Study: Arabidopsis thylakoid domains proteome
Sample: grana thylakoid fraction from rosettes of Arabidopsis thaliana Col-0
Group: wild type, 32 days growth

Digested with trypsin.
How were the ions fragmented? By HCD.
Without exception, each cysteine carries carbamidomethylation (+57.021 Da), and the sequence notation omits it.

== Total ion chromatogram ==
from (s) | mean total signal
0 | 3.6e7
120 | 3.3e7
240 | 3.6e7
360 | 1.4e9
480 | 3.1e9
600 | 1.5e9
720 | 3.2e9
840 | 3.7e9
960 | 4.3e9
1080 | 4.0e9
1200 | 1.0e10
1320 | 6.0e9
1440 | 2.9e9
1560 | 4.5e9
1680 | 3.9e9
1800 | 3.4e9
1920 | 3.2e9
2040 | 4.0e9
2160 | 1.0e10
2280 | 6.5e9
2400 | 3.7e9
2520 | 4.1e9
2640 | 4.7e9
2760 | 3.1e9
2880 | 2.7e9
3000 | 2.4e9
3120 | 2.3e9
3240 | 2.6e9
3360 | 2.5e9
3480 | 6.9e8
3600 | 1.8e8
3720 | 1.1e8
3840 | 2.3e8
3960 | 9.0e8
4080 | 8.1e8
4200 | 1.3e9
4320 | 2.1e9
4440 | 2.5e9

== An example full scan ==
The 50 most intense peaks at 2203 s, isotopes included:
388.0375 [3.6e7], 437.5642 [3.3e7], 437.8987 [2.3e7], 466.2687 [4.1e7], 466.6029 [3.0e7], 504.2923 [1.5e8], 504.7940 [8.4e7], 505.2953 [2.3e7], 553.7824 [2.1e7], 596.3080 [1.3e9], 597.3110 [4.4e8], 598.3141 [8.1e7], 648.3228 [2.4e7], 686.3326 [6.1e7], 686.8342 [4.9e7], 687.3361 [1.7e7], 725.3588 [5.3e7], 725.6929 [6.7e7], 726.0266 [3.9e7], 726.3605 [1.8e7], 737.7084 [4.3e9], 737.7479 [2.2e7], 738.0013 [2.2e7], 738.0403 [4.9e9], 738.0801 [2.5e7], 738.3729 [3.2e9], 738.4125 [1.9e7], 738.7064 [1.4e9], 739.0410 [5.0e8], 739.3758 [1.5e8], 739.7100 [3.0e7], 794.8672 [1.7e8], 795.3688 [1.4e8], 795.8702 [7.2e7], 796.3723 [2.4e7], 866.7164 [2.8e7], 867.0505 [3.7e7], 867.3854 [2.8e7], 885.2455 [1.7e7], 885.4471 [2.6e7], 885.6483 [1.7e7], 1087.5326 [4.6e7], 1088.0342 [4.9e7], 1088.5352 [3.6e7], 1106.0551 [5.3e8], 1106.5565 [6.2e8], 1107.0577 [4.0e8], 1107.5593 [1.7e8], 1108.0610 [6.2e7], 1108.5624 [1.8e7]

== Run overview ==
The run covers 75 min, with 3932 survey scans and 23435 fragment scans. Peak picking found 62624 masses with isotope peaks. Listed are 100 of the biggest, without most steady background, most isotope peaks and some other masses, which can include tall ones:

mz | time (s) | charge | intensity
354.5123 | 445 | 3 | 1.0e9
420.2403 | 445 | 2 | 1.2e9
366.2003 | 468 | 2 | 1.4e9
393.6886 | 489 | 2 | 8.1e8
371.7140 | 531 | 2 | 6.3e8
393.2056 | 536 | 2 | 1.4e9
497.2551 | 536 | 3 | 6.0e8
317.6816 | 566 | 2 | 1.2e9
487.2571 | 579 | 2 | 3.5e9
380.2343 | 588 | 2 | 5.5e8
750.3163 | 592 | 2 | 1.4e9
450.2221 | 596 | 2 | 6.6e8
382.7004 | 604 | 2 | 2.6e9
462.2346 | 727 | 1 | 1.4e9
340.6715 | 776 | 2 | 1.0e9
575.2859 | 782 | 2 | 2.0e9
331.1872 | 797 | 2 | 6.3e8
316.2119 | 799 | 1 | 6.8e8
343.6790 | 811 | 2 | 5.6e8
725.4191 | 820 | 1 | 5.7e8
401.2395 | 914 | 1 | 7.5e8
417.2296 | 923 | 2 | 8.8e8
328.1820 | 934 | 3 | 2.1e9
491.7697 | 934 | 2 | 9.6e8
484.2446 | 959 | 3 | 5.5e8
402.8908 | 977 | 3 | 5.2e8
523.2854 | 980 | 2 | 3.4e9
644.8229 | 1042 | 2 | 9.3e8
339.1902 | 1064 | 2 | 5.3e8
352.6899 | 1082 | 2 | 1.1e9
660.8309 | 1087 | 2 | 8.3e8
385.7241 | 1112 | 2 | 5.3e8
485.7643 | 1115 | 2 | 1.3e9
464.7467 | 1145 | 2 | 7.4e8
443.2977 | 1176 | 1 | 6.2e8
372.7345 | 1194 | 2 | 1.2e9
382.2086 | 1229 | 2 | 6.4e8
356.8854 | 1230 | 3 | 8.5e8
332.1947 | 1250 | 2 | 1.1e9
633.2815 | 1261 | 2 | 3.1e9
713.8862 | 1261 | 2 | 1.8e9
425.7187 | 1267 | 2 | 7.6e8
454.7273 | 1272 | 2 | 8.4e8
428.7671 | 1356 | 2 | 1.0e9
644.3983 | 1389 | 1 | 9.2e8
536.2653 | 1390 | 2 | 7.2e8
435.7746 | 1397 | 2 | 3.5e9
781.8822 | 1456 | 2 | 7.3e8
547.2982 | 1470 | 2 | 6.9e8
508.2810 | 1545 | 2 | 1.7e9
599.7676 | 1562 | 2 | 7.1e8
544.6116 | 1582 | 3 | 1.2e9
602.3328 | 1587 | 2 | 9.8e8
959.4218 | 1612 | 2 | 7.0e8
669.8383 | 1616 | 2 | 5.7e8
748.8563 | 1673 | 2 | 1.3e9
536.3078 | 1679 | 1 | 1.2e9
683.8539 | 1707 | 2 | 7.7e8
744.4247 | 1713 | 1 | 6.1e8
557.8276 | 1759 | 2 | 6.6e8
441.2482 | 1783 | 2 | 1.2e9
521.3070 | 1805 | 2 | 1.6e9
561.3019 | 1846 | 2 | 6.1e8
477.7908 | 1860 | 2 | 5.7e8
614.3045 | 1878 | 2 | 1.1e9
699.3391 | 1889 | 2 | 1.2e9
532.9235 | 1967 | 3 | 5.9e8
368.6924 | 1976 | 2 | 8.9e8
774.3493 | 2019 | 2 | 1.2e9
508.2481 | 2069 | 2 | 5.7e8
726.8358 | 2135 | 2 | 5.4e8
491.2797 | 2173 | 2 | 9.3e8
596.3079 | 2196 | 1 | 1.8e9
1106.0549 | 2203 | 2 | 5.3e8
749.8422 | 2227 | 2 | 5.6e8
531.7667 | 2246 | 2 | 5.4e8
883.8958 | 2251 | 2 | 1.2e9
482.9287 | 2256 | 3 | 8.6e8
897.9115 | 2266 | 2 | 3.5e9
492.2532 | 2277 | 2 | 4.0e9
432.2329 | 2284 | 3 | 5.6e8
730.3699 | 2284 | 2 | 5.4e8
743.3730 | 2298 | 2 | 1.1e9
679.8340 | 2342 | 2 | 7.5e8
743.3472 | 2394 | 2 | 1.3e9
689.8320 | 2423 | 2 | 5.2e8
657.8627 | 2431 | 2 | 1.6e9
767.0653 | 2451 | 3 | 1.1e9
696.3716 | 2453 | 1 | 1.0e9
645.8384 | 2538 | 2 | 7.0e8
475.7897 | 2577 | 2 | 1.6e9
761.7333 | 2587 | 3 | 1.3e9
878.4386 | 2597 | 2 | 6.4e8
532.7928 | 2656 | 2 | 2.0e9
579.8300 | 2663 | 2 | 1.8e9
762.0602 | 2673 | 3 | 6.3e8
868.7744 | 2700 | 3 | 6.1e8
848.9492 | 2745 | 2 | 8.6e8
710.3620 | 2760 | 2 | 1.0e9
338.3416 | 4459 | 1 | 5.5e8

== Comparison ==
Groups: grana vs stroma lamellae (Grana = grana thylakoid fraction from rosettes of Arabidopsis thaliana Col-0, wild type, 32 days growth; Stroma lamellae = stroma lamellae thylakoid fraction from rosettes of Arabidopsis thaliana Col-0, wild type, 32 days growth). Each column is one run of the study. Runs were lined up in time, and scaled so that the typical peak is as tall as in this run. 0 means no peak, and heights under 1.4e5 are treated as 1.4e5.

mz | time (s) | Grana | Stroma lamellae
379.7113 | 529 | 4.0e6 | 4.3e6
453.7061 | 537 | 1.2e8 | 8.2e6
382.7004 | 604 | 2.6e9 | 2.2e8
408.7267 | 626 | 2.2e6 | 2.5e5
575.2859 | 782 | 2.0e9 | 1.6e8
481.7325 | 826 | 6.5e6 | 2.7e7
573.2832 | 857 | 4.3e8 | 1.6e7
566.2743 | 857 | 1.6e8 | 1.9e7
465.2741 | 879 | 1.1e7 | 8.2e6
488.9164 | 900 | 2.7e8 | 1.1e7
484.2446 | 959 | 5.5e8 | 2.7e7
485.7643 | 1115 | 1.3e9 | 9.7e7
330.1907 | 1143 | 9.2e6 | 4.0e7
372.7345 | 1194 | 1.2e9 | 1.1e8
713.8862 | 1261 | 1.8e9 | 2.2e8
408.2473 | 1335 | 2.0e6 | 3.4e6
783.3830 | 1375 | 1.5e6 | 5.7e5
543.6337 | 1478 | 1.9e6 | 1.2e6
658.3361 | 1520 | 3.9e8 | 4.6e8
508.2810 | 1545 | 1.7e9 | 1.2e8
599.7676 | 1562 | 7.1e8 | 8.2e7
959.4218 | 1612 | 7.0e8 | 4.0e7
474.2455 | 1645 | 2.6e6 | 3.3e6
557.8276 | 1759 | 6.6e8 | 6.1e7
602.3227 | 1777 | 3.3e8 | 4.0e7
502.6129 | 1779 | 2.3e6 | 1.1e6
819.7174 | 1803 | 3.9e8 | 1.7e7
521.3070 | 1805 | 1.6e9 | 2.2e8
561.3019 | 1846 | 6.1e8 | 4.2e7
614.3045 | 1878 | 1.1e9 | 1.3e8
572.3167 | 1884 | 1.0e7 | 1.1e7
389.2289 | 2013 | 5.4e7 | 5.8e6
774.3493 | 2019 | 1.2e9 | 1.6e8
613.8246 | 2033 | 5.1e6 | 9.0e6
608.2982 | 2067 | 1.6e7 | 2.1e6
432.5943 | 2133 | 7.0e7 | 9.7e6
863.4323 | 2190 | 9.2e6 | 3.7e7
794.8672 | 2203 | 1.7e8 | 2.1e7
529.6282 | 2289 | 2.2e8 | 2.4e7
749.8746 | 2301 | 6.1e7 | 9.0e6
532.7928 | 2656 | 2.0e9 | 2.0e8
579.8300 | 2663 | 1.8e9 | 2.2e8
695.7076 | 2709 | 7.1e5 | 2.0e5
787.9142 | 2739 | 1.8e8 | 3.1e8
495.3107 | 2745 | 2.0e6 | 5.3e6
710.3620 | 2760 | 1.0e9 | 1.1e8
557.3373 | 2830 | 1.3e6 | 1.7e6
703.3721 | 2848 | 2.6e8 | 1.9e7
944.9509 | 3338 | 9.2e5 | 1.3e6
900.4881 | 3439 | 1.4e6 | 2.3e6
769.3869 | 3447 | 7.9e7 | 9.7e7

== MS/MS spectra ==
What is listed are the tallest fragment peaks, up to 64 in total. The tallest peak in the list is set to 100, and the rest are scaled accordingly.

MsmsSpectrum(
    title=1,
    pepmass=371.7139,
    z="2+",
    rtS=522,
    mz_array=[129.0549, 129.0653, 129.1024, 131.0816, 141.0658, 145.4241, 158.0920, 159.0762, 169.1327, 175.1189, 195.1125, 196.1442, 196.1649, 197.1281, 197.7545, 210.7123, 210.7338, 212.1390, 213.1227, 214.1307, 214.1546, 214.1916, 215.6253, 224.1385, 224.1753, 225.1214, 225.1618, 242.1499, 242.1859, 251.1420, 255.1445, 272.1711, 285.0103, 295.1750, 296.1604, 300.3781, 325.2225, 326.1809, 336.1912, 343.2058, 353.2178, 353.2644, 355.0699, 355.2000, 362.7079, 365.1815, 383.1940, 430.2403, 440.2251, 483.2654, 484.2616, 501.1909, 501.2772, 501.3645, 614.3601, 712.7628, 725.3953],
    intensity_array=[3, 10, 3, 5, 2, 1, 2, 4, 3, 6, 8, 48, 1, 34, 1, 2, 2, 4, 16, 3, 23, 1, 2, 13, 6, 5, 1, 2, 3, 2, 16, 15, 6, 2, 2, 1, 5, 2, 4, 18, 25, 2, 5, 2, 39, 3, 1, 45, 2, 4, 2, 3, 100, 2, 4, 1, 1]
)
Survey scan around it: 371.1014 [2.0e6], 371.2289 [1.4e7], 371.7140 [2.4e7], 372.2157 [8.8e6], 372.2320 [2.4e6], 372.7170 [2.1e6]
Candidates:
  QIASAPR - 0.99
Explained peaks:
  131.0816 internal AS-CO
  141.0658 internal AS-H2O
  158.0920 y1-NH3
  159.0762 internal AS
  175.1189 y1
  214.1546 a2
  215.6253 y4^2+
  224.1385 b2-H2O
  225.1214 b2-NH3
  242.1499 b2
  251.1420 y5^2+
  255.1445 y2-NH3
  272.1711 y2
  295.1750 b3-H2O
  296.1604 b3-NH3
  326.1809 y3-NH3
  343.2058 y3
  362.7079 precursor-H2O^2+
  383.1940 b4-NH3
  430.2403 y4
  483.2654 y5-H2O
  501.2772 y5
  614.3601 y6

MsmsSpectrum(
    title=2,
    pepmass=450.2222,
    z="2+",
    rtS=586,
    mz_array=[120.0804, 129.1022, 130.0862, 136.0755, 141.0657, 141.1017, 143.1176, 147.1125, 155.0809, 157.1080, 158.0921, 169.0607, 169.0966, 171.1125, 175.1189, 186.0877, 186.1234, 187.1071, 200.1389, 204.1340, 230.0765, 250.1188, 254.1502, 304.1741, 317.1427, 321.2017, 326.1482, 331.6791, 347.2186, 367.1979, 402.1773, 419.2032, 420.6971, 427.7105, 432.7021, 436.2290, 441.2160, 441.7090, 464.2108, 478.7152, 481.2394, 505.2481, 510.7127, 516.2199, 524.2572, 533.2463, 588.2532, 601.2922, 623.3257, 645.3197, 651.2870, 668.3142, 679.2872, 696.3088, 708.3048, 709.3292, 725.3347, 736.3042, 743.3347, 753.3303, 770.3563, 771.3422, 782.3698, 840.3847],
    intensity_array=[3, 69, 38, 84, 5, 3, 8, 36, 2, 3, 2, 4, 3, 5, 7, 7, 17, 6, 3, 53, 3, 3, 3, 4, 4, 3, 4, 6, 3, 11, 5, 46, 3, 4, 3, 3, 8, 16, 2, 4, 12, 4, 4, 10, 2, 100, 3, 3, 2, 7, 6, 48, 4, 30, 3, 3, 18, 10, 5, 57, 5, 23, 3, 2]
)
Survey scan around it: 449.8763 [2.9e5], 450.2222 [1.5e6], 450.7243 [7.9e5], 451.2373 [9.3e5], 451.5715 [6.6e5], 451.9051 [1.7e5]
Candidates:
  RFDNYGK - 0.99
Explained peaks:
  120.0804 Imm-F
  129.1022 y1-H2O
  130.0862 y1-NH3
  136.0755 Imm-Y
  147.1125 y1
  186.1234 y2-H2O
  187.1071 y2-NH3
  204.1340 y2
  230.0765 internal DN
  304.1741 b2
  367.1979 y3
  402.1773 b3-NH3
  419.2032 b3
  441.2160 precursor-H2O^2+
  441.7090 precursor-NH3^2+
  464.2108 y4-NH3
  481.2394 y4
  505.2481 a4
  516.2199 b4-NH3
  533.2463 b4
  668.3142 a5
  679.2872 b5-NH3
  696.3088 b5
  725.3347 a6
  736.3042 b6-NH3
  743.3347 y6
  753.3303 b6

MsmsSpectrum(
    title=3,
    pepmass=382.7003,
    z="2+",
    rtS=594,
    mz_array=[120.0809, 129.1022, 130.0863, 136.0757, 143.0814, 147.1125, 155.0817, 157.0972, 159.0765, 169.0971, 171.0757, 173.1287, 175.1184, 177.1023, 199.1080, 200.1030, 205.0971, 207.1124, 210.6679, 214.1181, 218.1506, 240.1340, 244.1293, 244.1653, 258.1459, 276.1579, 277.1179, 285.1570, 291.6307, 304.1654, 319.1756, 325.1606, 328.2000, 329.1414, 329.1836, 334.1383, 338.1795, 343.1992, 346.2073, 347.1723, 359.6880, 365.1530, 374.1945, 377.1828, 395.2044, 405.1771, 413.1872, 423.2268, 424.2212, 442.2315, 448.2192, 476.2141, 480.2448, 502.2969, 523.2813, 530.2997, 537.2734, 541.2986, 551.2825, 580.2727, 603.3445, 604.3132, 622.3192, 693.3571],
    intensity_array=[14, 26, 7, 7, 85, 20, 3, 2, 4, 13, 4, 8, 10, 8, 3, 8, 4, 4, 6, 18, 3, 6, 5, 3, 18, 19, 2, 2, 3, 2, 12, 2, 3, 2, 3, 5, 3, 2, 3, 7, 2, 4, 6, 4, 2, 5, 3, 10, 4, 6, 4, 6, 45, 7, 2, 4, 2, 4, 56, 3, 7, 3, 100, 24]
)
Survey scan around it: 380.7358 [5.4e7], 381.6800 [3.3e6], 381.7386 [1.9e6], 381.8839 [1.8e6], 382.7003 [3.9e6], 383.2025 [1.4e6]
Candidates:
  AAAAGFEK - 0.99
Explained peaks:
  120.0809 Imm-F
  129.1022 y1-H2O
  130.0863 y1-NH3
  143.0814 b2
  147.1125 y1
  177.1023 internal GF-CO
  200.1030 internal AAG
  205.0971 internal GF
  214.1181 b3
  258.1459 y2-H2O
  276.1579 y2
  277.1179 internal FE
  285.1570 b4
  334.1383 internal GFE
  338.1795 y7-H2O^2+
  347.1723 internal AAGF
  405.1771 internal AGFE
  423.2268 y3
  480.2448 y4
  551.2825 y5
  604.3132 y6-H2O
  622.3192 y6
  693.3571 y7

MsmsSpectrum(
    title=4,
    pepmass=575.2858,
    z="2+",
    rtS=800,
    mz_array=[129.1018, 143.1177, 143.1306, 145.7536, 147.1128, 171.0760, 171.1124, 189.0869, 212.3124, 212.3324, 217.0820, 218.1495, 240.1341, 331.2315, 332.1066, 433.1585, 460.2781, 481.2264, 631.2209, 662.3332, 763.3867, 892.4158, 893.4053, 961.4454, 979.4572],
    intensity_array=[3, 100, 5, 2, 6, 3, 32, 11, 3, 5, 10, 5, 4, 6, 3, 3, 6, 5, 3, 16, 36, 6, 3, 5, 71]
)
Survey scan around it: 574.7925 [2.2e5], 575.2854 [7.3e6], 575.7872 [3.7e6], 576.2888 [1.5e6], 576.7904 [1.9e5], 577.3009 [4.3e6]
Candidates:
  AVSETSDELAK - 0.99
Explained peaks:
  129.1018 y1-H2O
  143.1177 a2
  147.1128 y1
  171.0760 internal TS-H2O
  171.1124 b2
  189.0869 internal TS
  217.0820 internal SE
  218.1495 y2
  240.1341 b3-H2O
  331.2315 y3
  332.1066 internal SDE
  433.1585 internal ETSD
  460.2781 y4
  481.2264 y9-H2O^2+
  662.3332 y6
  763.3867 y7
  892.4158 y8
  961.4454 y9-H2O
  979.4572 y9

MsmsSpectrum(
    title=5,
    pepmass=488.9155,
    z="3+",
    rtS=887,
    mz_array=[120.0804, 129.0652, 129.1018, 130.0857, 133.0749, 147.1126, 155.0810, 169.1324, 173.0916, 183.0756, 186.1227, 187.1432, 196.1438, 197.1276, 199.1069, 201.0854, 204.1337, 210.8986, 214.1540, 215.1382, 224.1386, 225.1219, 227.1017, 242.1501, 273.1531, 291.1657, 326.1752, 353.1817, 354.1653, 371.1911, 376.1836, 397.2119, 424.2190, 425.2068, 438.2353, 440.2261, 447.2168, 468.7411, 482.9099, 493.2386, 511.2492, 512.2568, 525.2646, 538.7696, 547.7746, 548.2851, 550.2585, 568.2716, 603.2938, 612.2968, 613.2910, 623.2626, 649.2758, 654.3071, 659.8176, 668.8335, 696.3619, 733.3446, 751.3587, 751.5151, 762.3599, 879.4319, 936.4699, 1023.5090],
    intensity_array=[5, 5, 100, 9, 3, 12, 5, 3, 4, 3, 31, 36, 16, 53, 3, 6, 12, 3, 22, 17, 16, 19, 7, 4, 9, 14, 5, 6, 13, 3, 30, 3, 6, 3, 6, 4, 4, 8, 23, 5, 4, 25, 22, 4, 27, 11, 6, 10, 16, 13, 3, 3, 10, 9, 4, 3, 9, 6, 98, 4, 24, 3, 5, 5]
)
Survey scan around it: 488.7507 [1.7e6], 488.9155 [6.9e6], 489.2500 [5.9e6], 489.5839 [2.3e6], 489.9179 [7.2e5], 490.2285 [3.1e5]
Candidates:
  QLEASGKPESFSGK - 0.99
Explained peaks:
  120.0804 Imm-F
  129.1018 y1-H2O
  130.0857 y1-NH3
  147.1126 y1
  173.0916 internal EA-CO
  183.0756 internal EA-H2O
  186.1227 y2-H2O
  199.1069 internal PE-CO
  201.0854 internal EA
  204.1337 y2
  214.1540 a2
  224.1386 b2-H2O
  225.1219 b2-NH3
  227.1017 internal PE
  242.1501 b2
  273.1531 y3-H2O
  291.1657 y3
  353.1817 b3-H2O
  354.1653 b3-NH3
  371.1911 b3
  376.1836 y7^2+
  397.2119 b8-H2O^2+
  424.2190 b4-H2O
  438.2353 y4
  440.2261 y8^2+
  468.7411 y9^2+
  482.9099 precursor-H2O^3+
  511.2492 b5-H2O
  512.2568 y10^2+
  525.2646 y5
  538.7696 y11-H2O^2+
  547.7746 y11^2+
  568.2716 b6-H2O
  603.2938 y12-H2O^2+
  612.2968 y12^2+
  654.3071 y6
  659.8176 b13^2+
  668.8335 y13^2+
  696.3619 b7-H2O
  733.3446 y7-H2O
  751.3587 y7
  936.4699 y9
  1023.5090 y10

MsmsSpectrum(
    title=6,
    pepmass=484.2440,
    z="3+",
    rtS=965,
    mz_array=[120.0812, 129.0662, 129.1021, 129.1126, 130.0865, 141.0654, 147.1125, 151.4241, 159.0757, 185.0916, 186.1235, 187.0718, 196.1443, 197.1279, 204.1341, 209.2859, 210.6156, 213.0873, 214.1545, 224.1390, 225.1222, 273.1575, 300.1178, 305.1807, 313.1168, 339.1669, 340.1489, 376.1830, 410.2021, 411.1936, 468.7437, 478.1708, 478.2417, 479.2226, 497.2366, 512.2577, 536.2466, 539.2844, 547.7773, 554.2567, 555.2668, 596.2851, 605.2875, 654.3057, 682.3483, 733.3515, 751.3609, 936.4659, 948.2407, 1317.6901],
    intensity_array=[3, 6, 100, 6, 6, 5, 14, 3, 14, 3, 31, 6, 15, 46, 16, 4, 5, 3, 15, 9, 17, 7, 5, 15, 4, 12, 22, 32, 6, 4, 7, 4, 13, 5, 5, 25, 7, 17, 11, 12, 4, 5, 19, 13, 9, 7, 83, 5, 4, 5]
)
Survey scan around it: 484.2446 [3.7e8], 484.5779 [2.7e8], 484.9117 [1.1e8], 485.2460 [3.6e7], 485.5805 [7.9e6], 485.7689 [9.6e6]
Candidates:
  QLDASGKPDSFTGK - 0.99
Explained peaks:
  120.0812 Imm-F
  129.1021 y1-H2O
  130.0865 y1-NH3
  141.0654 internal AS-H2O
  147.1125 y1
  159.0757 internal AS
  185.0916 internal PD-CO
  186.1235 y2-H2O
  187.0718 internal DA
  204.1341 y2
  213.0873 internal PD
  214.1545 a2
  224.1390 b2-H2O
  225.1222 b2-NH3
  273.1575 internal SGK
  300.1178 internal PDS
  305.1807 y3
  339.1669 b3-H2O
  340.1489 b3-NH3
  376.1830 y7^2+
  410.2021 b4-H2O
  468.7437 y9^2+
  478.2417 precursor-H2O^3+
  497.2366 b5-H2O
  512.2577 y10^2+
  539.2844 y5
  547.7773 y11^2+
  554.2567 b6-H2O
  596.2851 y12-H2O^2+
  605.2875 y12^2+
  654.3057 y6
  682.3483 b7-H2O
  733.3515 y7-H2O
  751.3609 y7
  936.4659 y9

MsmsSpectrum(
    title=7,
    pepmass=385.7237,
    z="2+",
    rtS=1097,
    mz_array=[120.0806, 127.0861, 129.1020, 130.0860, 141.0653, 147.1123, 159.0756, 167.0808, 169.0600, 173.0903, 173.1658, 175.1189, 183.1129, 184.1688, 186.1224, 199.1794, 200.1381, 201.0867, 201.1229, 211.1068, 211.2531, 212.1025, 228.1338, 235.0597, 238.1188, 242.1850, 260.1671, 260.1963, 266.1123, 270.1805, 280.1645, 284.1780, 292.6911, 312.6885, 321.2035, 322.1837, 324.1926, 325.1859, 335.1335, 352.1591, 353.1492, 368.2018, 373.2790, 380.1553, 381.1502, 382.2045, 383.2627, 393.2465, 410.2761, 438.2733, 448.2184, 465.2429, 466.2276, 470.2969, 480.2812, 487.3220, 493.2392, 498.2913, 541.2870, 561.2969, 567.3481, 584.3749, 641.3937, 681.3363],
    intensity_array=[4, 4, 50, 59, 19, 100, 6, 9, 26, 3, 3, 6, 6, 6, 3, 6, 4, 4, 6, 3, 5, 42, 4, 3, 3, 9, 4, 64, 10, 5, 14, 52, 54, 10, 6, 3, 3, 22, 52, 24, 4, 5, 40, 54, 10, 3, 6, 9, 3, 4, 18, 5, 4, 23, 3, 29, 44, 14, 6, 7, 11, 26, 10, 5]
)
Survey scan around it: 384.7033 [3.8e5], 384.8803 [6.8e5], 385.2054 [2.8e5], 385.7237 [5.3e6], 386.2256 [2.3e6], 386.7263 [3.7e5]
Candidates:
  EGPNLLK - 0.99
Explained peaks:
  129.1020 y1-H2O
  130.0860 y1-NH3
  147.1123 y1
  159.0756 a2
  169.0600 b2-H2O
  200.1381 internal NL-CO
  212.1025 internal PN
  228.1338 internal NL
  242.1850 y2-H2O
  260.1963 y2
  266.1123 b3-H2O
  284.1780 y5-NH3^2+
  292.6911 y5^2+
  312.6885 y6-NH3^2+
  321.2035 y6^2+
  325.1859 internal PNL
  373.2790 y3
  380.1553 b4-H2O
  382.2045 internal GPNL
  438.2733 internal PNLL
  470.2969 y4-NH3
  487.3220 y4
  493.2392 b5-H2O
  567.3481 y5-NH3
  584.3749 y5
  641.3937 y6

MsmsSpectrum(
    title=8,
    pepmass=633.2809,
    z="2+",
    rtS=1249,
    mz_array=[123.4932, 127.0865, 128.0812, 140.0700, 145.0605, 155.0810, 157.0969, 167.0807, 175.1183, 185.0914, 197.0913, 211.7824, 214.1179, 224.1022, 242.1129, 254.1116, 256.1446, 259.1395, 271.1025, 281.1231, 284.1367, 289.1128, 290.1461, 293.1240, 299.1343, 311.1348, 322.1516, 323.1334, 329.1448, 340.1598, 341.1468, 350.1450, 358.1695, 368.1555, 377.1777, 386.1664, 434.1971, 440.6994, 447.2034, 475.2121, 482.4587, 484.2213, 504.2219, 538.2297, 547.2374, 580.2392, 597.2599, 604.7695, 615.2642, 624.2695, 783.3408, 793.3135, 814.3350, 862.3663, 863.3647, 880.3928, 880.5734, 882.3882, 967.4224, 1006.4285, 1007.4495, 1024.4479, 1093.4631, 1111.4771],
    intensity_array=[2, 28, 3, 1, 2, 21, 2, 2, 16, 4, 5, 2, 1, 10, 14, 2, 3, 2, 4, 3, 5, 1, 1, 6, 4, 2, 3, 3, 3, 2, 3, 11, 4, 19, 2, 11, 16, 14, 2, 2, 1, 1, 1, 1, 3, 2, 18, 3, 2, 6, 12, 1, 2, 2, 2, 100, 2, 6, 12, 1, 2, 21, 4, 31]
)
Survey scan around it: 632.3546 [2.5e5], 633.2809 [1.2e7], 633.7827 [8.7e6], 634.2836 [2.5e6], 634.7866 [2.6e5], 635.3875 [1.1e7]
Candidates:
  GPSGSPWYGSDR - 0.99
Explained peaks:
  127.0865 a2
  145.0605 internal SG
  155.0810 b2
  157.0969 internal PS-CO
  167.0807 internal PS-H2O
  175.1183 y1
  185.0914 internal PS
  214.1179 a3
  224.1022 b3-H2O
  242.1129 b3
  256.1446 internal PW-CO
  281.1231 b4-H2O
  284.1367 internal PW
  290.1461 y2
  299.1343 b4
  329.1448 internal PSGS
  358.1695 a5
  368.1555 b5-H2O
  377.1777 y3
  386.1664 b5
  434.1971 y4
  440.6994 y7^2+
  447.2034 internal PWY
  475.2121 y8-H2O^2+
  484.2213 y8^2+
  504.2219 internal PWYG
  547.2374 y10-H2O^2+
  580.2392 y5-NH3
  597.2599 y5
  604.7695 y11^2+
  624.2695 precursor-H2O^2+
  783.3408 y6
  863.3647 y7-NH3
  880.3928 y7
  967.4224 y8
  1006.4285 y9-H2O
  1024.4479 y9
  1093.4631 y10-H2O
  1111.4771 y10

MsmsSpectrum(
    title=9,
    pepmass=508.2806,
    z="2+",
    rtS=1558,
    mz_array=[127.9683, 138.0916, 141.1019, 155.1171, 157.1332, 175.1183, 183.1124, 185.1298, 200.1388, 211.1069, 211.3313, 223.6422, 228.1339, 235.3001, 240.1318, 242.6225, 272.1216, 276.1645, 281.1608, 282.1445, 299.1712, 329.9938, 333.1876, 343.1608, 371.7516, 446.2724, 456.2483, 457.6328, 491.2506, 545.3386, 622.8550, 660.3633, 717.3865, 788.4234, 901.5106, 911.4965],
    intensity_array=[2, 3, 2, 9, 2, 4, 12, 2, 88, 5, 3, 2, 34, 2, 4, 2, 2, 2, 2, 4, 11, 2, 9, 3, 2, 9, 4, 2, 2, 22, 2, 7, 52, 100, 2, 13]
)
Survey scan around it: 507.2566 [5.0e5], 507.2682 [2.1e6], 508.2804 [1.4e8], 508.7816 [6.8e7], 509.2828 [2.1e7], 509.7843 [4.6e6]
Candidates:
  NLAGDVIGTR - 0.99
Explained peaks:
  157.1332 internal LA-CO
  175.1183 y1
  185.1298 internal LA
  200.1388 a2
  211.1069 b2-NH3
  228.1339 b2
  272.1216 internal GDV
  276.1645 y2
  281.1608 b3-H2O
  282.1445 b3-NH3
  299.1712 b3
  333.1876 y3
  343.1608 internal AGDV
  446.2724 y4
  545.3386 y5
  660.3633 y6
  717.3865 y7
  788.4234 y8
  901.5106 y9

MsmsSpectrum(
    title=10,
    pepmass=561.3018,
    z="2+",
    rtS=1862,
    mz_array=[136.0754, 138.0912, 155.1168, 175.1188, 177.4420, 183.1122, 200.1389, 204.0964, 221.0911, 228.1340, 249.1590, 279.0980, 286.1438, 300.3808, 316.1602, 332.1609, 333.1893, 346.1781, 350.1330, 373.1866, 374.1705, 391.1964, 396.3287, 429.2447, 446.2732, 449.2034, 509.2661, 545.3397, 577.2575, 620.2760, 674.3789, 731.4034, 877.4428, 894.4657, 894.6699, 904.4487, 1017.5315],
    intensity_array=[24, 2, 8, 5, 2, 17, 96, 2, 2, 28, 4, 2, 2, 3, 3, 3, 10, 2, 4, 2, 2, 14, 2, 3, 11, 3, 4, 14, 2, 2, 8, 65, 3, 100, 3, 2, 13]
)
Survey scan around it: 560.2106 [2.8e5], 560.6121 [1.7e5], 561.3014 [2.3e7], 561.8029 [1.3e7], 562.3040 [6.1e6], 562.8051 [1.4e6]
Candidates:
  NLYGEVIGTR - 0.99
Explained peaks:
  136.0754 Imm-Y
  175.1188 y1
  200.1389 a2
  221.0911 internal YG
  228.1340 b2
  316.1602 y3-NH3
  333.1893 y3
  350.1330 internal YGE
  373.1866 b3-H2O
  374.1705 b3-NH3
  391.1964 b3
  429.2447 y4-NH3
  446.2732 y4
  449.2034 internal YGEV
  545.3397 y5
  577.2575 b5
  674.3789 y6
  731.4034 y7
  877.4428 y8-NH3
  894.4657 y8

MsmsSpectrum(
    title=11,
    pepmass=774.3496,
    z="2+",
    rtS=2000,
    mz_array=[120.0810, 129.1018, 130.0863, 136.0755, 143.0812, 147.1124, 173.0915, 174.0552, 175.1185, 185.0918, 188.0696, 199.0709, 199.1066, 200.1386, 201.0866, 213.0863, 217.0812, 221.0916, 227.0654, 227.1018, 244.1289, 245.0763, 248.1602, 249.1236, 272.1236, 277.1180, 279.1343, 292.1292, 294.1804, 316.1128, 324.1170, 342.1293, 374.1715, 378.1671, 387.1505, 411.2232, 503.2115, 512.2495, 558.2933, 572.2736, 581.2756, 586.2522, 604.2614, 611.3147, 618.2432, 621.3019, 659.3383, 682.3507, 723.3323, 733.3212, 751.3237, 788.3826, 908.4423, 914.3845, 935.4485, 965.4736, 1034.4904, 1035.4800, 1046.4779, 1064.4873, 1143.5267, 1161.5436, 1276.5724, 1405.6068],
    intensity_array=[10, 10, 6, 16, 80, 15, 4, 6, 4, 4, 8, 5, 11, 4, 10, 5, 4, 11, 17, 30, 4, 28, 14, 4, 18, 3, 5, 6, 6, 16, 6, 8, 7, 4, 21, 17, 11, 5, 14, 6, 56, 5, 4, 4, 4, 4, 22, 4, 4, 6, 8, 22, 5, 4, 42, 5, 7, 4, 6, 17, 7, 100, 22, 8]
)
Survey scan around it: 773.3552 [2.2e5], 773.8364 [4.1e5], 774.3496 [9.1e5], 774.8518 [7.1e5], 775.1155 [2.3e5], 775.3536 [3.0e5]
Candidates:
  AAEDPEFETFYTK - 0.99
Explained peaks:
  120.0810 Imm-F
  129.1018 y1-H2O
  130.0863 y1-NH3
  136.0755 Imm-Y
  143.0812 b2
  147.1124 y1
  173.0915 internal AE-CO
  185.0918 internal DP-CO
  199.1066 internal PE-CO
  201.0866 internal AE
  213.0863 internal DP
  217.0812 internal ED-CO
  227.0654 internal ED-H2O
  227.1018 internal PE
  244.1289 a3
  245.0763 internal ED
  248.1602 y2
  249.1236 internal TF
  272.1236 b3
  277.1180 internal EF
  316.1128 internal AED
  324.1170 internal EDP-H2O
  342.1293 internal EDP
  374.1715 internal PEF
  378.1671 internal FET
  387.1505 b4
  411.2232 y3
  503.2115 internal PEFE
  558.2933 y4
  572.2736 y9-H2O^2+
  581.2756 y9^2+
  604.2614 internal PEFET
  659.3383 y5
  751.3237 internal PEFETF
  788.3826 y6
  935.4485 y7
  1046.4779 y8-H2O
  1064.4873 y8
  1143.5267 y9-H2O
  1161.5436 y9
  1276.5724 y10
  1405.6068 y11

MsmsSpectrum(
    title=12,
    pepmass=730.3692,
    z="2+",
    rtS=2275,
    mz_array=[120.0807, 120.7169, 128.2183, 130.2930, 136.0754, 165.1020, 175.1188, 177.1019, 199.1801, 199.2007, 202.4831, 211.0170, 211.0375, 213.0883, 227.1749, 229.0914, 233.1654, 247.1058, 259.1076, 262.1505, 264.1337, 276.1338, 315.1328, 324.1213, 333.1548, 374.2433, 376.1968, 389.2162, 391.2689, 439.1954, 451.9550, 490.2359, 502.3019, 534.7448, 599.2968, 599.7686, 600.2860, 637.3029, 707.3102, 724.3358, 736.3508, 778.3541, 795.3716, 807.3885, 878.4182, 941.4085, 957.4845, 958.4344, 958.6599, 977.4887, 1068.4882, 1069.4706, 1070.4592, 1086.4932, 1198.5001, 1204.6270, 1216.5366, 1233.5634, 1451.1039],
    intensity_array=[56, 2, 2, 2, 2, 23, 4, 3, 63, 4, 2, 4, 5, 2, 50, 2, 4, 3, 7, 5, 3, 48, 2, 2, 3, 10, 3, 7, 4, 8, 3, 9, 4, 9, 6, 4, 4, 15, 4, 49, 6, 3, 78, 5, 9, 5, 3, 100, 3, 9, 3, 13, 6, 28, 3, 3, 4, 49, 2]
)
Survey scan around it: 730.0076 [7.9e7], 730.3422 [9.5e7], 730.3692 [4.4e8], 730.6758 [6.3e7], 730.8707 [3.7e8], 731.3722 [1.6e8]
Candidates:
  LIFQYASFNNSR - 0.99
Explained peaks:
  120.0807 Imm-F
  136.0754 Imm-Y
  175.1188 y1
  199.1801 a2
  227.1749 b2
  229.0914 internal NN
  262.1505 y2
  276.1338 internal FQ
  374.2433 b3
  376.1968 y3
  389.2162 internal IFQ
  439.1954 internal FQY
  490.2359 y4
  502.3019 b4
  534.7448 y9-H2O^2+
  637.3029 y5
  707.3102 y6-NH3
  724.3358 y6
  778.3541 y7-NH3
  795.3716 y7
  941.4085 y8-NH3
  958.4344 y8
  1068.4882 y9-H2O
  1069.4706 y9-NH3
  1086.4932 y9
  1216.5366 y10-NH3
  1233.5634 y10
Probable co-eluting peptide: FGQEEETYNIVAAHGYFGR/3 at m/z 730.01, with b3 333.1548, y5 599.2968, y6 736.3508, y7 807.3885, y9 977.4887, y11 1204.6270

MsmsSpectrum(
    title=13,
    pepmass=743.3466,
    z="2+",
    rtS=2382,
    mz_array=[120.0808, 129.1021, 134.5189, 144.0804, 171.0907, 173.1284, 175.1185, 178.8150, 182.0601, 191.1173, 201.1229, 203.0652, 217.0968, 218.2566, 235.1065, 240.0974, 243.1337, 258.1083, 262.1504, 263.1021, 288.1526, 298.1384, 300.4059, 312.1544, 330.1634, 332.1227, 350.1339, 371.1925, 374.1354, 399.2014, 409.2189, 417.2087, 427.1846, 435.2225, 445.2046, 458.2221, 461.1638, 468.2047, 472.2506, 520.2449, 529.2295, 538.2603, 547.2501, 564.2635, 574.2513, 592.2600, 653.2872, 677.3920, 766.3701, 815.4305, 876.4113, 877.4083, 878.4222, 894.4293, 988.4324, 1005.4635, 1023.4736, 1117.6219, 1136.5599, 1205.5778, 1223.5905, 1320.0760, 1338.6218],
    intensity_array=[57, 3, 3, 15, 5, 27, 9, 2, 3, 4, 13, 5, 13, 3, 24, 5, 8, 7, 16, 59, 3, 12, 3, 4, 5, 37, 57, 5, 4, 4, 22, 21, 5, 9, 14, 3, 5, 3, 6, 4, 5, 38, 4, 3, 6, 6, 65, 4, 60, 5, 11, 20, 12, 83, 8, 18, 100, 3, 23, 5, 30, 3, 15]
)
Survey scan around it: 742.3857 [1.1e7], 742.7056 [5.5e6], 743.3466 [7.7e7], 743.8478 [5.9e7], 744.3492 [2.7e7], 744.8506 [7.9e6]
Candidates:
  FDSLEQLDEFSR - 0.99
Explained peaks:
  120.0808 Imm-F
  173.1284 internal SL-CO
  175.1185 y1
  201.1229 internal SL
  203.0652 internal DS
  235.1065 a2
  240.0974 internal EQ-H2O
  243.1337 internal LE
  258.1083 internal EQ
  262.1504 y2
  263.1021 b2
  312.1544 internal SLE-H2O
  330.1634 internal SLE
  332.1227 b3-H2O
  350.1339 b3
  371.1925 internal LEQ
  409.2189 y3
  445.2046 b4-H2O
  458.2221 internal SLEQ
  520.2449 y4-H2O
  538.2603 y4
  564.2635 a5
  574.2513 b5-H2O
  592.2600 b5
  653.2872 y5
  766.3701 y6
  876.4113 y7-H2O
  877.4083 y7-NH3
  894.4293 y7
  1005.4635 y8-H2O
  1023.4736 y8
  1136.5599 y9
  1205.5778 y10-H2O
  1223.5905 y10
  1338.6218 y11

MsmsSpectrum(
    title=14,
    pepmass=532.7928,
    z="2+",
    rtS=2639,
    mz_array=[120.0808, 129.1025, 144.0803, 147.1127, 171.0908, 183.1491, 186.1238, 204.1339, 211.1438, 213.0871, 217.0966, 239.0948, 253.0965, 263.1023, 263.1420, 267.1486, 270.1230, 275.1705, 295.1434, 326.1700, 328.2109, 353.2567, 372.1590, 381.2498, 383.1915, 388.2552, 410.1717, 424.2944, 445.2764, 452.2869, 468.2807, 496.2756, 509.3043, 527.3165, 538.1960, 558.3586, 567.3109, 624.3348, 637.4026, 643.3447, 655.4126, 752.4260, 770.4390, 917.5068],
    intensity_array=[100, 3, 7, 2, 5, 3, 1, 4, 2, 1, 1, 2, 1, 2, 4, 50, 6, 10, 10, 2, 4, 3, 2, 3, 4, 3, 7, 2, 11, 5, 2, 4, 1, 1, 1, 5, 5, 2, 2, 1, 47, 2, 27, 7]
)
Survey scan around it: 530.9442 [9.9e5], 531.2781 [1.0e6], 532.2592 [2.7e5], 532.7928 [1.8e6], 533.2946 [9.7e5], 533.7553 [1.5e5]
Candidates:
  FFDPLGLAGK - 0.99
Explained peaks:
  120.0808 Imm-F
  129.1025 y1-H2O
  147.1127 y1
  183.1491 internal PL-CO
  186.1238 y2-H2O
  204.1339 y2
  211.1438 internal PL
  213.0871 internal DP
  263.1023 internal FD
  267.1486 a2
  275.1705 y3
  295.1434 b2
  326.1700 internal DPL
  328.2109 y7^2+
  381.2498 internal PLGL
  383.1915 internal DPLG
  388.2552 y4
  410.1717 b3
  445.2764 y5
  452.2869 internal PLGLA
  509.3043 internal PLGLAG
  558.3586 y6
  655.4126 y7
  752.4260 y8-H2O
  770.4390 y8
  917.5068 y9

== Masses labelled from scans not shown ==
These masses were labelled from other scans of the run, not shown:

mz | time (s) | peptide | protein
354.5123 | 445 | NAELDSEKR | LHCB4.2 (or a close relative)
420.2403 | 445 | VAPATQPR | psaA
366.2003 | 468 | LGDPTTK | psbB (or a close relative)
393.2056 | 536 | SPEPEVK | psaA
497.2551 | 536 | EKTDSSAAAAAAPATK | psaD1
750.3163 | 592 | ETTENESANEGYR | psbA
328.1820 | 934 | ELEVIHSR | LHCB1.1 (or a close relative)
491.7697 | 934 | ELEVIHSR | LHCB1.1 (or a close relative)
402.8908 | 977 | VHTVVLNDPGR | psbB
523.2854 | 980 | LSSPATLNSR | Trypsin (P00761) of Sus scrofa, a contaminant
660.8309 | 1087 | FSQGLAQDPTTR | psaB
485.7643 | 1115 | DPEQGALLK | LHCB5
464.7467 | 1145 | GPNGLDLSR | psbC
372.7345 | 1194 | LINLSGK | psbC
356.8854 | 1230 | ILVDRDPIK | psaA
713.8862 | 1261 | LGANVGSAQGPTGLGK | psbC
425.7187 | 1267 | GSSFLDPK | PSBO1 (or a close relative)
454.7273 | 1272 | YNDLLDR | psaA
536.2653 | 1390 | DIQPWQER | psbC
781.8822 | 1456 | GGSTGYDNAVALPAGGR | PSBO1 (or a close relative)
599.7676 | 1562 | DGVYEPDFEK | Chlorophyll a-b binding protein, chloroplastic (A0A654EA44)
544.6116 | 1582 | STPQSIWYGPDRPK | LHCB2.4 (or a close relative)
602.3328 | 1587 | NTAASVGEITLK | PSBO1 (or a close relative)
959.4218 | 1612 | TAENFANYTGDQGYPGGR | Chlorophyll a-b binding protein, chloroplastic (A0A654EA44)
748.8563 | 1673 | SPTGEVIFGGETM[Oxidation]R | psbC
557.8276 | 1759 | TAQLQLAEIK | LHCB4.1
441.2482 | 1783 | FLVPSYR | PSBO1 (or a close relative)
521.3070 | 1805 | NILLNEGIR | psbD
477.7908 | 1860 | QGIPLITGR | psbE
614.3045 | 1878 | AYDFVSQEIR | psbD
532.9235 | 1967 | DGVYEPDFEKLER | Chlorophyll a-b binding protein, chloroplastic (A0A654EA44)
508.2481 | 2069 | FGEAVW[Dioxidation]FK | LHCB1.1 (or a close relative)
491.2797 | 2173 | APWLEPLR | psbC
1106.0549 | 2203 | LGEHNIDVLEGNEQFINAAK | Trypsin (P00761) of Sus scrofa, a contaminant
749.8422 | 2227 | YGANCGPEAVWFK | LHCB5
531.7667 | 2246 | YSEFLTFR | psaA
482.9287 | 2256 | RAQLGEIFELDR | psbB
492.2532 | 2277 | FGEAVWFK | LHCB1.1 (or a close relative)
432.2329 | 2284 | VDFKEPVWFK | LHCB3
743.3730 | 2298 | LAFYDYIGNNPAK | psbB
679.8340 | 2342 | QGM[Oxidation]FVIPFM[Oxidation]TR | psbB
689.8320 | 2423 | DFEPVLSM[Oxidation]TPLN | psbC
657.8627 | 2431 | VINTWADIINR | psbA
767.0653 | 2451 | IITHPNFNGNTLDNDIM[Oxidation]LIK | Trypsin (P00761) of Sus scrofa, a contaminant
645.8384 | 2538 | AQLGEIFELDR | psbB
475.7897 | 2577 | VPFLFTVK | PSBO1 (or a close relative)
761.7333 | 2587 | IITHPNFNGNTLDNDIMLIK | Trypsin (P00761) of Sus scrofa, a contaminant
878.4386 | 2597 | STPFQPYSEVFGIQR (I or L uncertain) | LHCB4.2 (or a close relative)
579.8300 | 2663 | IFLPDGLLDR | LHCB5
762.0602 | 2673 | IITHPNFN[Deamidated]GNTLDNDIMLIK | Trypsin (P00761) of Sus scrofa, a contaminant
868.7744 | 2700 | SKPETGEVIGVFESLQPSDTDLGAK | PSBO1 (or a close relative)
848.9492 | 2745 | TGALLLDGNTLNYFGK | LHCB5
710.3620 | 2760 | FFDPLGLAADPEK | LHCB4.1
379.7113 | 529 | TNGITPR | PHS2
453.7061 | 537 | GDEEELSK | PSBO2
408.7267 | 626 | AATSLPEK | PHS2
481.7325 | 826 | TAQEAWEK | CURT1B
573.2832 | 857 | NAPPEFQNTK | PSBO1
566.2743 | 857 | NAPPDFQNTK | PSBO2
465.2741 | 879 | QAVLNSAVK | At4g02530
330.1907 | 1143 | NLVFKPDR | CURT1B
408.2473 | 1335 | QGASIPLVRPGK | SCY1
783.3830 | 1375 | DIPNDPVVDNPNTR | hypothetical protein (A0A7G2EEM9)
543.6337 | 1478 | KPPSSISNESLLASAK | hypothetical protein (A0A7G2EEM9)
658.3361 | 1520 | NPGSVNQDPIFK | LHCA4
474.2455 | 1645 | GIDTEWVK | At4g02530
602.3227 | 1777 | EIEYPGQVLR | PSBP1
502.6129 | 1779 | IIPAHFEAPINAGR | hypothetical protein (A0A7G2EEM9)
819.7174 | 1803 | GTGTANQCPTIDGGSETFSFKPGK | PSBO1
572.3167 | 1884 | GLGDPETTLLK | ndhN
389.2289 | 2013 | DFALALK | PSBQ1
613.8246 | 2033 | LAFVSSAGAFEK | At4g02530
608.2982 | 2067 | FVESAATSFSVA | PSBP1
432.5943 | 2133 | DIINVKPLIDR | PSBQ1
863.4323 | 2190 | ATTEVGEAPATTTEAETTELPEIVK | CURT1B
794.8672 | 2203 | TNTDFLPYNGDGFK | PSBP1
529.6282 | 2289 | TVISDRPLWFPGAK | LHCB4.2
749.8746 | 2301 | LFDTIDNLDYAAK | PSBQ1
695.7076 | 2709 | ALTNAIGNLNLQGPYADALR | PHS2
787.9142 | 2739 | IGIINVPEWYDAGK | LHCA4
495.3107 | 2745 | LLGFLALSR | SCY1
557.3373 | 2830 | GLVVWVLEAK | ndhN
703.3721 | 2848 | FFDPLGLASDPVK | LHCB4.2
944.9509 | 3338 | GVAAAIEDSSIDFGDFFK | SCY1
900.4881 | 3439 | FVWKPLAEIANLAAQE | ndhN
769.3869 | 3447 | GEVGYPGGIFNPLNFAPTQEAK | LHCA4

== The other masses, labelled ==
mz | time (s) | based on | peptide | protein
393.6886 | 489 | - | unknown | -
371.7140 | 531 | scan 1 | QIASAPR | psaC
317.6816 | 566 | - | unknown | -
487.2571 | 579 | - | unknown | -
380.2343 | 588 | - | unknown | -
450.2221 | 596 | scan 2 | RFDNYGK | PSAF
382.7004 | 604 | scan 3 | AAAAGFEK | psbC
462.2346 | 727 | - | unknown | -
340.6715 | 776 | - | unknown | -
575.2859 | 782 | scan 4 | AVSETSDELAK | LHCB5
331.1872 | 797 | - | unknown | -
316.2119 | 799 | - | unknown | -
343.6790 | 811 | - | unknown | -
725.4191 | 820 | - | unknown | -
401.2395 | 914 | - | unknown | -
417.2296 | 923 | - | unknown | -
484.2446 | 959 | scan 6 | QLDASGKPDSFTGK | PSBO1
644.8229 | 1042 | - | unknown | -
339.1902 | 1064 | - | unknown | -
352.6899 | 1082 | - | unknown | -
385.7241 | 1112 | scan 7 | EGPNLLK | psaD1 (or a close relative)
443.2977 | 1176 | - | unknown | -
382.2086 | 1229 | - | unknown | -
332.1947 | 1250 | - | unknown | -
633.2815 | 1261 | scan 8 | GPSGSPWYGSDR | LHCB1.1 (or a close relative)
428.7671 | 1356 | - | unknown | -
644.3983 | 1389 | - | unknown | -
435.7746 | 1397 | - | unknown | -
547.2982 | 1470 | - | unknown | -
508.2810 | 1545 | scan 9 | NLAGDVIGTR | LHCB4.1
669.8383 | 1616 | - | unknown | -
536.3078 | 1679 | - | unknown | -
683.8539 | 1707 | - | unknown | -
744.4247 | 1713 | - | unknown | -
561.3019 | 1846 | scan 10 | NLYGEVIGTR | LHCB4.2
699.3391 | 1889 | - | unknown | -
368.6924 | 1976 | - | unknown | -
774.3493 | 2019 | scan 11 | AAEDPEFETFYTK | psbD
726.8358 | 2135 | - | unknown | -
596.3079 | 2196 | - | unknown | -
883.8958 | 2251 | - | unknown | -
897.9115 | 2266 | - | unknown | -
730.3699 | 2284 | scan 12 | LIFQYASFNNSR | psbA
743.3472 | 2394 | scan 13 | FDSLEQLDEFSR | psbE
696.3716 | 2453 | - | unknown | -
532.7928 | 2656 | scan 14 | FFDPLGLAGK | Chlorophyll a-b binding protein, chloroplastic (A0A654EA44)
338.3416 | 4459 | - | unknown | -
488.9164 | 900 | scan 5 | QLEASGKPESFSGK | PSBO2

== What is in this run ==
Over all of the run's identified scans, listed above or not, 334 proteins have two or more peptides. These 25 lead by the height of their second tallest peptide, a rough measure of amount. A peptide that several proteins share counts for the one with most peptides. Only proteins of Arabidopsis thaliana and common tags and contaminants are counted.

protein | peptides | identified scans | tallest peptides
Trypsin (P00761, Sus scrofa), a common contaminant | 33 | 149 | 6.9e9 4.3e9 3.4e9
Chlorophyll a-b binding protein 2, chloroplastic (LHCB1.1, P0CJ48) | 60 | 254 | 4.0e9 3.1e9 2.1e9
Chlorophyll a-b binding protein CP26, chloroplastic (LHCB5, Q9XF89) | 51 | 208 | 2.0e9 1.8e9 1.3e9
Photosystem II CP43 reaction center protein (psbC, P56778) | 44 | 195 | 2.6e9 1.8e9 1.3e9
Photosystem II protein D1 (psbA, P83755) | 16 | 126 | 1.6e9 1.4e9 5.4e8
Oxygen-evolving enhancer protein 1-1, chloroplastic (PSBO1, P23321) | 49 | 118 | 1.6e9 1.2e9 9.8e8
Photosystem II D2 protein (psbD, P56761) | 33 | 118 | 1.6e9 1.2e9 1.1e9
Photosystem I P700 chlorophyll a apoprotein A1 (psaA, P56766) | 38 | 82 | 1.4e9 1.2e9 8.5e8
Photosystem II CP47 reaction center protein (psbB, P56777) | 39 | 300 | 1.4e9 1.1e9 8.6e8
Chlorophyll a-b binding protein CP29.1, chloroplastic (LHCB4.1, Q07473) | 13 | 65 | 1.7e9 1.0e9 6.6e8
Chlorophyll a-b binding protein, chloroplastic (AN1_LOCUS1714, A0A654EA44) | 24 | 125 | 2.0e9 7.1e8 7.0e8
Chlorophyll a-b binding protein CP29.2, chloroplastic (LHCB4.2, Q9XF88) | 37 | 128 | 1.0e9 6.4e8 6.1e8
Cytochrome b559 subunit alpha (psbE, P56779) | 5 | 20 | 1.3e9 5.7e8 2.9e8
Photosystem I reaction center subunit II-1, chloroplastic (psaD1, Q9S7H1) | 23 | 103 | 6.0e8 5.3e8 5.0e8
Photosystem II 22 kDa protein, chloroplastic (PSBS, Q9XF91) | 17 | 58 | 4.6e8 4.6e8 3.5e8
Chlorophyll a-b binding protein 2.4, chloroplastic (LHCB2.4, Q9XF87) | 30 | 94 | 1.2e9 4.3e8 1.1e8
Photosystem I reaction center subunit III, chloroplastic (PSAF, Q9SHE8) | 19 | 43 | 6.6e8 4.3e8 3.1e8
Photosystem I P700 chlorophyll a apoprotein A2 (psaB, P56767) | 36 | 132 | 8.3e8 4.2e8 3.4e8
Photosystem I reaction center subunit XI, chloroplastic (PSAL, Q9SUI4) | 13 | 49 | 4.4e8 3.7e8 5.7e7
ATP synthase subunit alpha, chloroplastic (atpA, P56757) | 30 | 70 | 3.5e8 3.3e8 2.8e8
Chlorophyll a-b binding protein 3, chloroplastic (LHCB3, Q9S7M0) | 23 | 54 | 5.6e8 3.2e8 7.9e7
Photosystem I reaction center subunit V, chloroplastic (PSAG, Q9S7N7) | 10 | 15 | 3.8e8 3.0e8 2.4e8
Photosystem I chlorophyll a/b-binding protein 3-1, chloroplastic (LHCA3, Q9SY97) | 13 | 43 | 3.2e8 2.8e8 1.3e8
Photosystem I reaction center subunit IV A, chloroplastic (PSAE1, Q9S831) | 16 | 38 | 3.5e8 2.8e8 2.2e8
Chlorophyll a-b binding protein 6, chloroplastic (LHCA1, Q01667) | 14 | 33 | 3.2e8 2.6e8 1.9e8

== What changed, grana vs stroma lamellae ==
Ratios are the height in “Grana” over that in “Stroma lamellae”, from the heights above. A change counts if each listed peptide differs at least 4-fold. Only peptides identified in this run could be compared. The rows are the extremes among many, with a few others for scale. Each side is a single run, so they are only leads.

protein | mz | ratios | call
Oxygen-evolving enhancer protein 1-1, chloroplastic (PSBO1, P23321) | 484.2446, 573.2832, 819.7174 | 20, 27, 23 | higher in Grana
Oxygen-evolving enhancer protein 1-2, chloroplastic (PSBO2, Q9S841) | 488.9164, 566.2743, 453.7061 | 25, 8.4, 15 | higher in Grana
Chlorophyll a-b binding protein CP29.2, chloroplastic (LHCB4.2, Q9XF88) | 561.3019, 703.3721, 529.6282 | 15, 14, 9.2 | higher in Grana
Chlorophyll a-b binding protein CP26, chloroplastic (LHCB5, Q9XF89) | 575.2859, 579.8300, 485.7643 | 12, 8.2, 13 | higher in Grana
Photosystem II CP43 reaction center protein (psbC, P56778) | 382.7004, 713.8862, 372.7345 | 12, 8.2, 11 | higher in Grana
Chlorophyll a-b binding protein CP29.1, chloroplastic (LHCB4.1, Q07473) | 508.2810, 710.3620, 557.8276 | 14, 9.1, 11 | higher in Grana
Chlorophyll a-b binding protein, chloroplastic (AN1_LOCUS1714, A0A654EA44) | 532.7928, 599.7676, 959.4218 | 10, 8.7, 18 | higher in Grana
Oxygen-evolving enhancer protein 2-1, chloroplastic (PSBP1, Q42029) | 602.3227, 794.8672, 608.2982 | 8.2, 8.1, 7.6 | higher in Grana
Photosystem II D2 protein (psbD, P56761) | 521.3070, 774.3493, 614.3045 | 7.3, 7.5, 8.5 | higher in Grana
Oxygen-evolving enhancer protein 3-1, chloroplastic (PSBQ1, Q9XFT3) | 432.5943, 749.8746, 389.2289 | 7.2, 6.8, 9.3 | higher in Grana
Alpha-glucan phosphorylase 2, cytosolic (PHS2, Q9SD76) | 379.7113, 408.7267, 695.7076 | 0.93, 8.8, 3.5 | no clear change
hypothetical protein (AT9943_LOCUS9770, A0A7G2EEM9) | 502.6129, 543.6337, 783.3830 | 2.1, 1.6, 2.6 | no clear change
Chlorophyll a-b binding protein 4, chloroplastic (LHCA4, P27521) | 658.3361, 787.9142, 769.3869 | 0.85, 0.58, 0.81 | no clear change
Thylakoid lumenal 16.5 kDa protein, chloroplastic (At4g02530, O22773) | 465.2741, 613.8246, 474.2455 | 1.3, 0.57, 0.79 | no clear change
NAD(P)H-quinone oxidoreductase subunit N, chloroplastic (ndhN, Q9LVM2) | 572.3167, 900.4881, 557.3373 | 0.91, 0.61, 0.76 | no clear change
Preprotein translocase subunit SCY1, chloroplastic (SCY1, Q38885) | 408.2473, 495.3107, 944.9509 | 0.59, 0.38, 0.71 | no clear change
Protein CURVATURE THYLAKOID 1B, chloroplastic (CURT1B, Q8LCA1) | 330.1907, 863.4323, 481.7325 | 0.23, 0.249, 0.24 | lower in Grana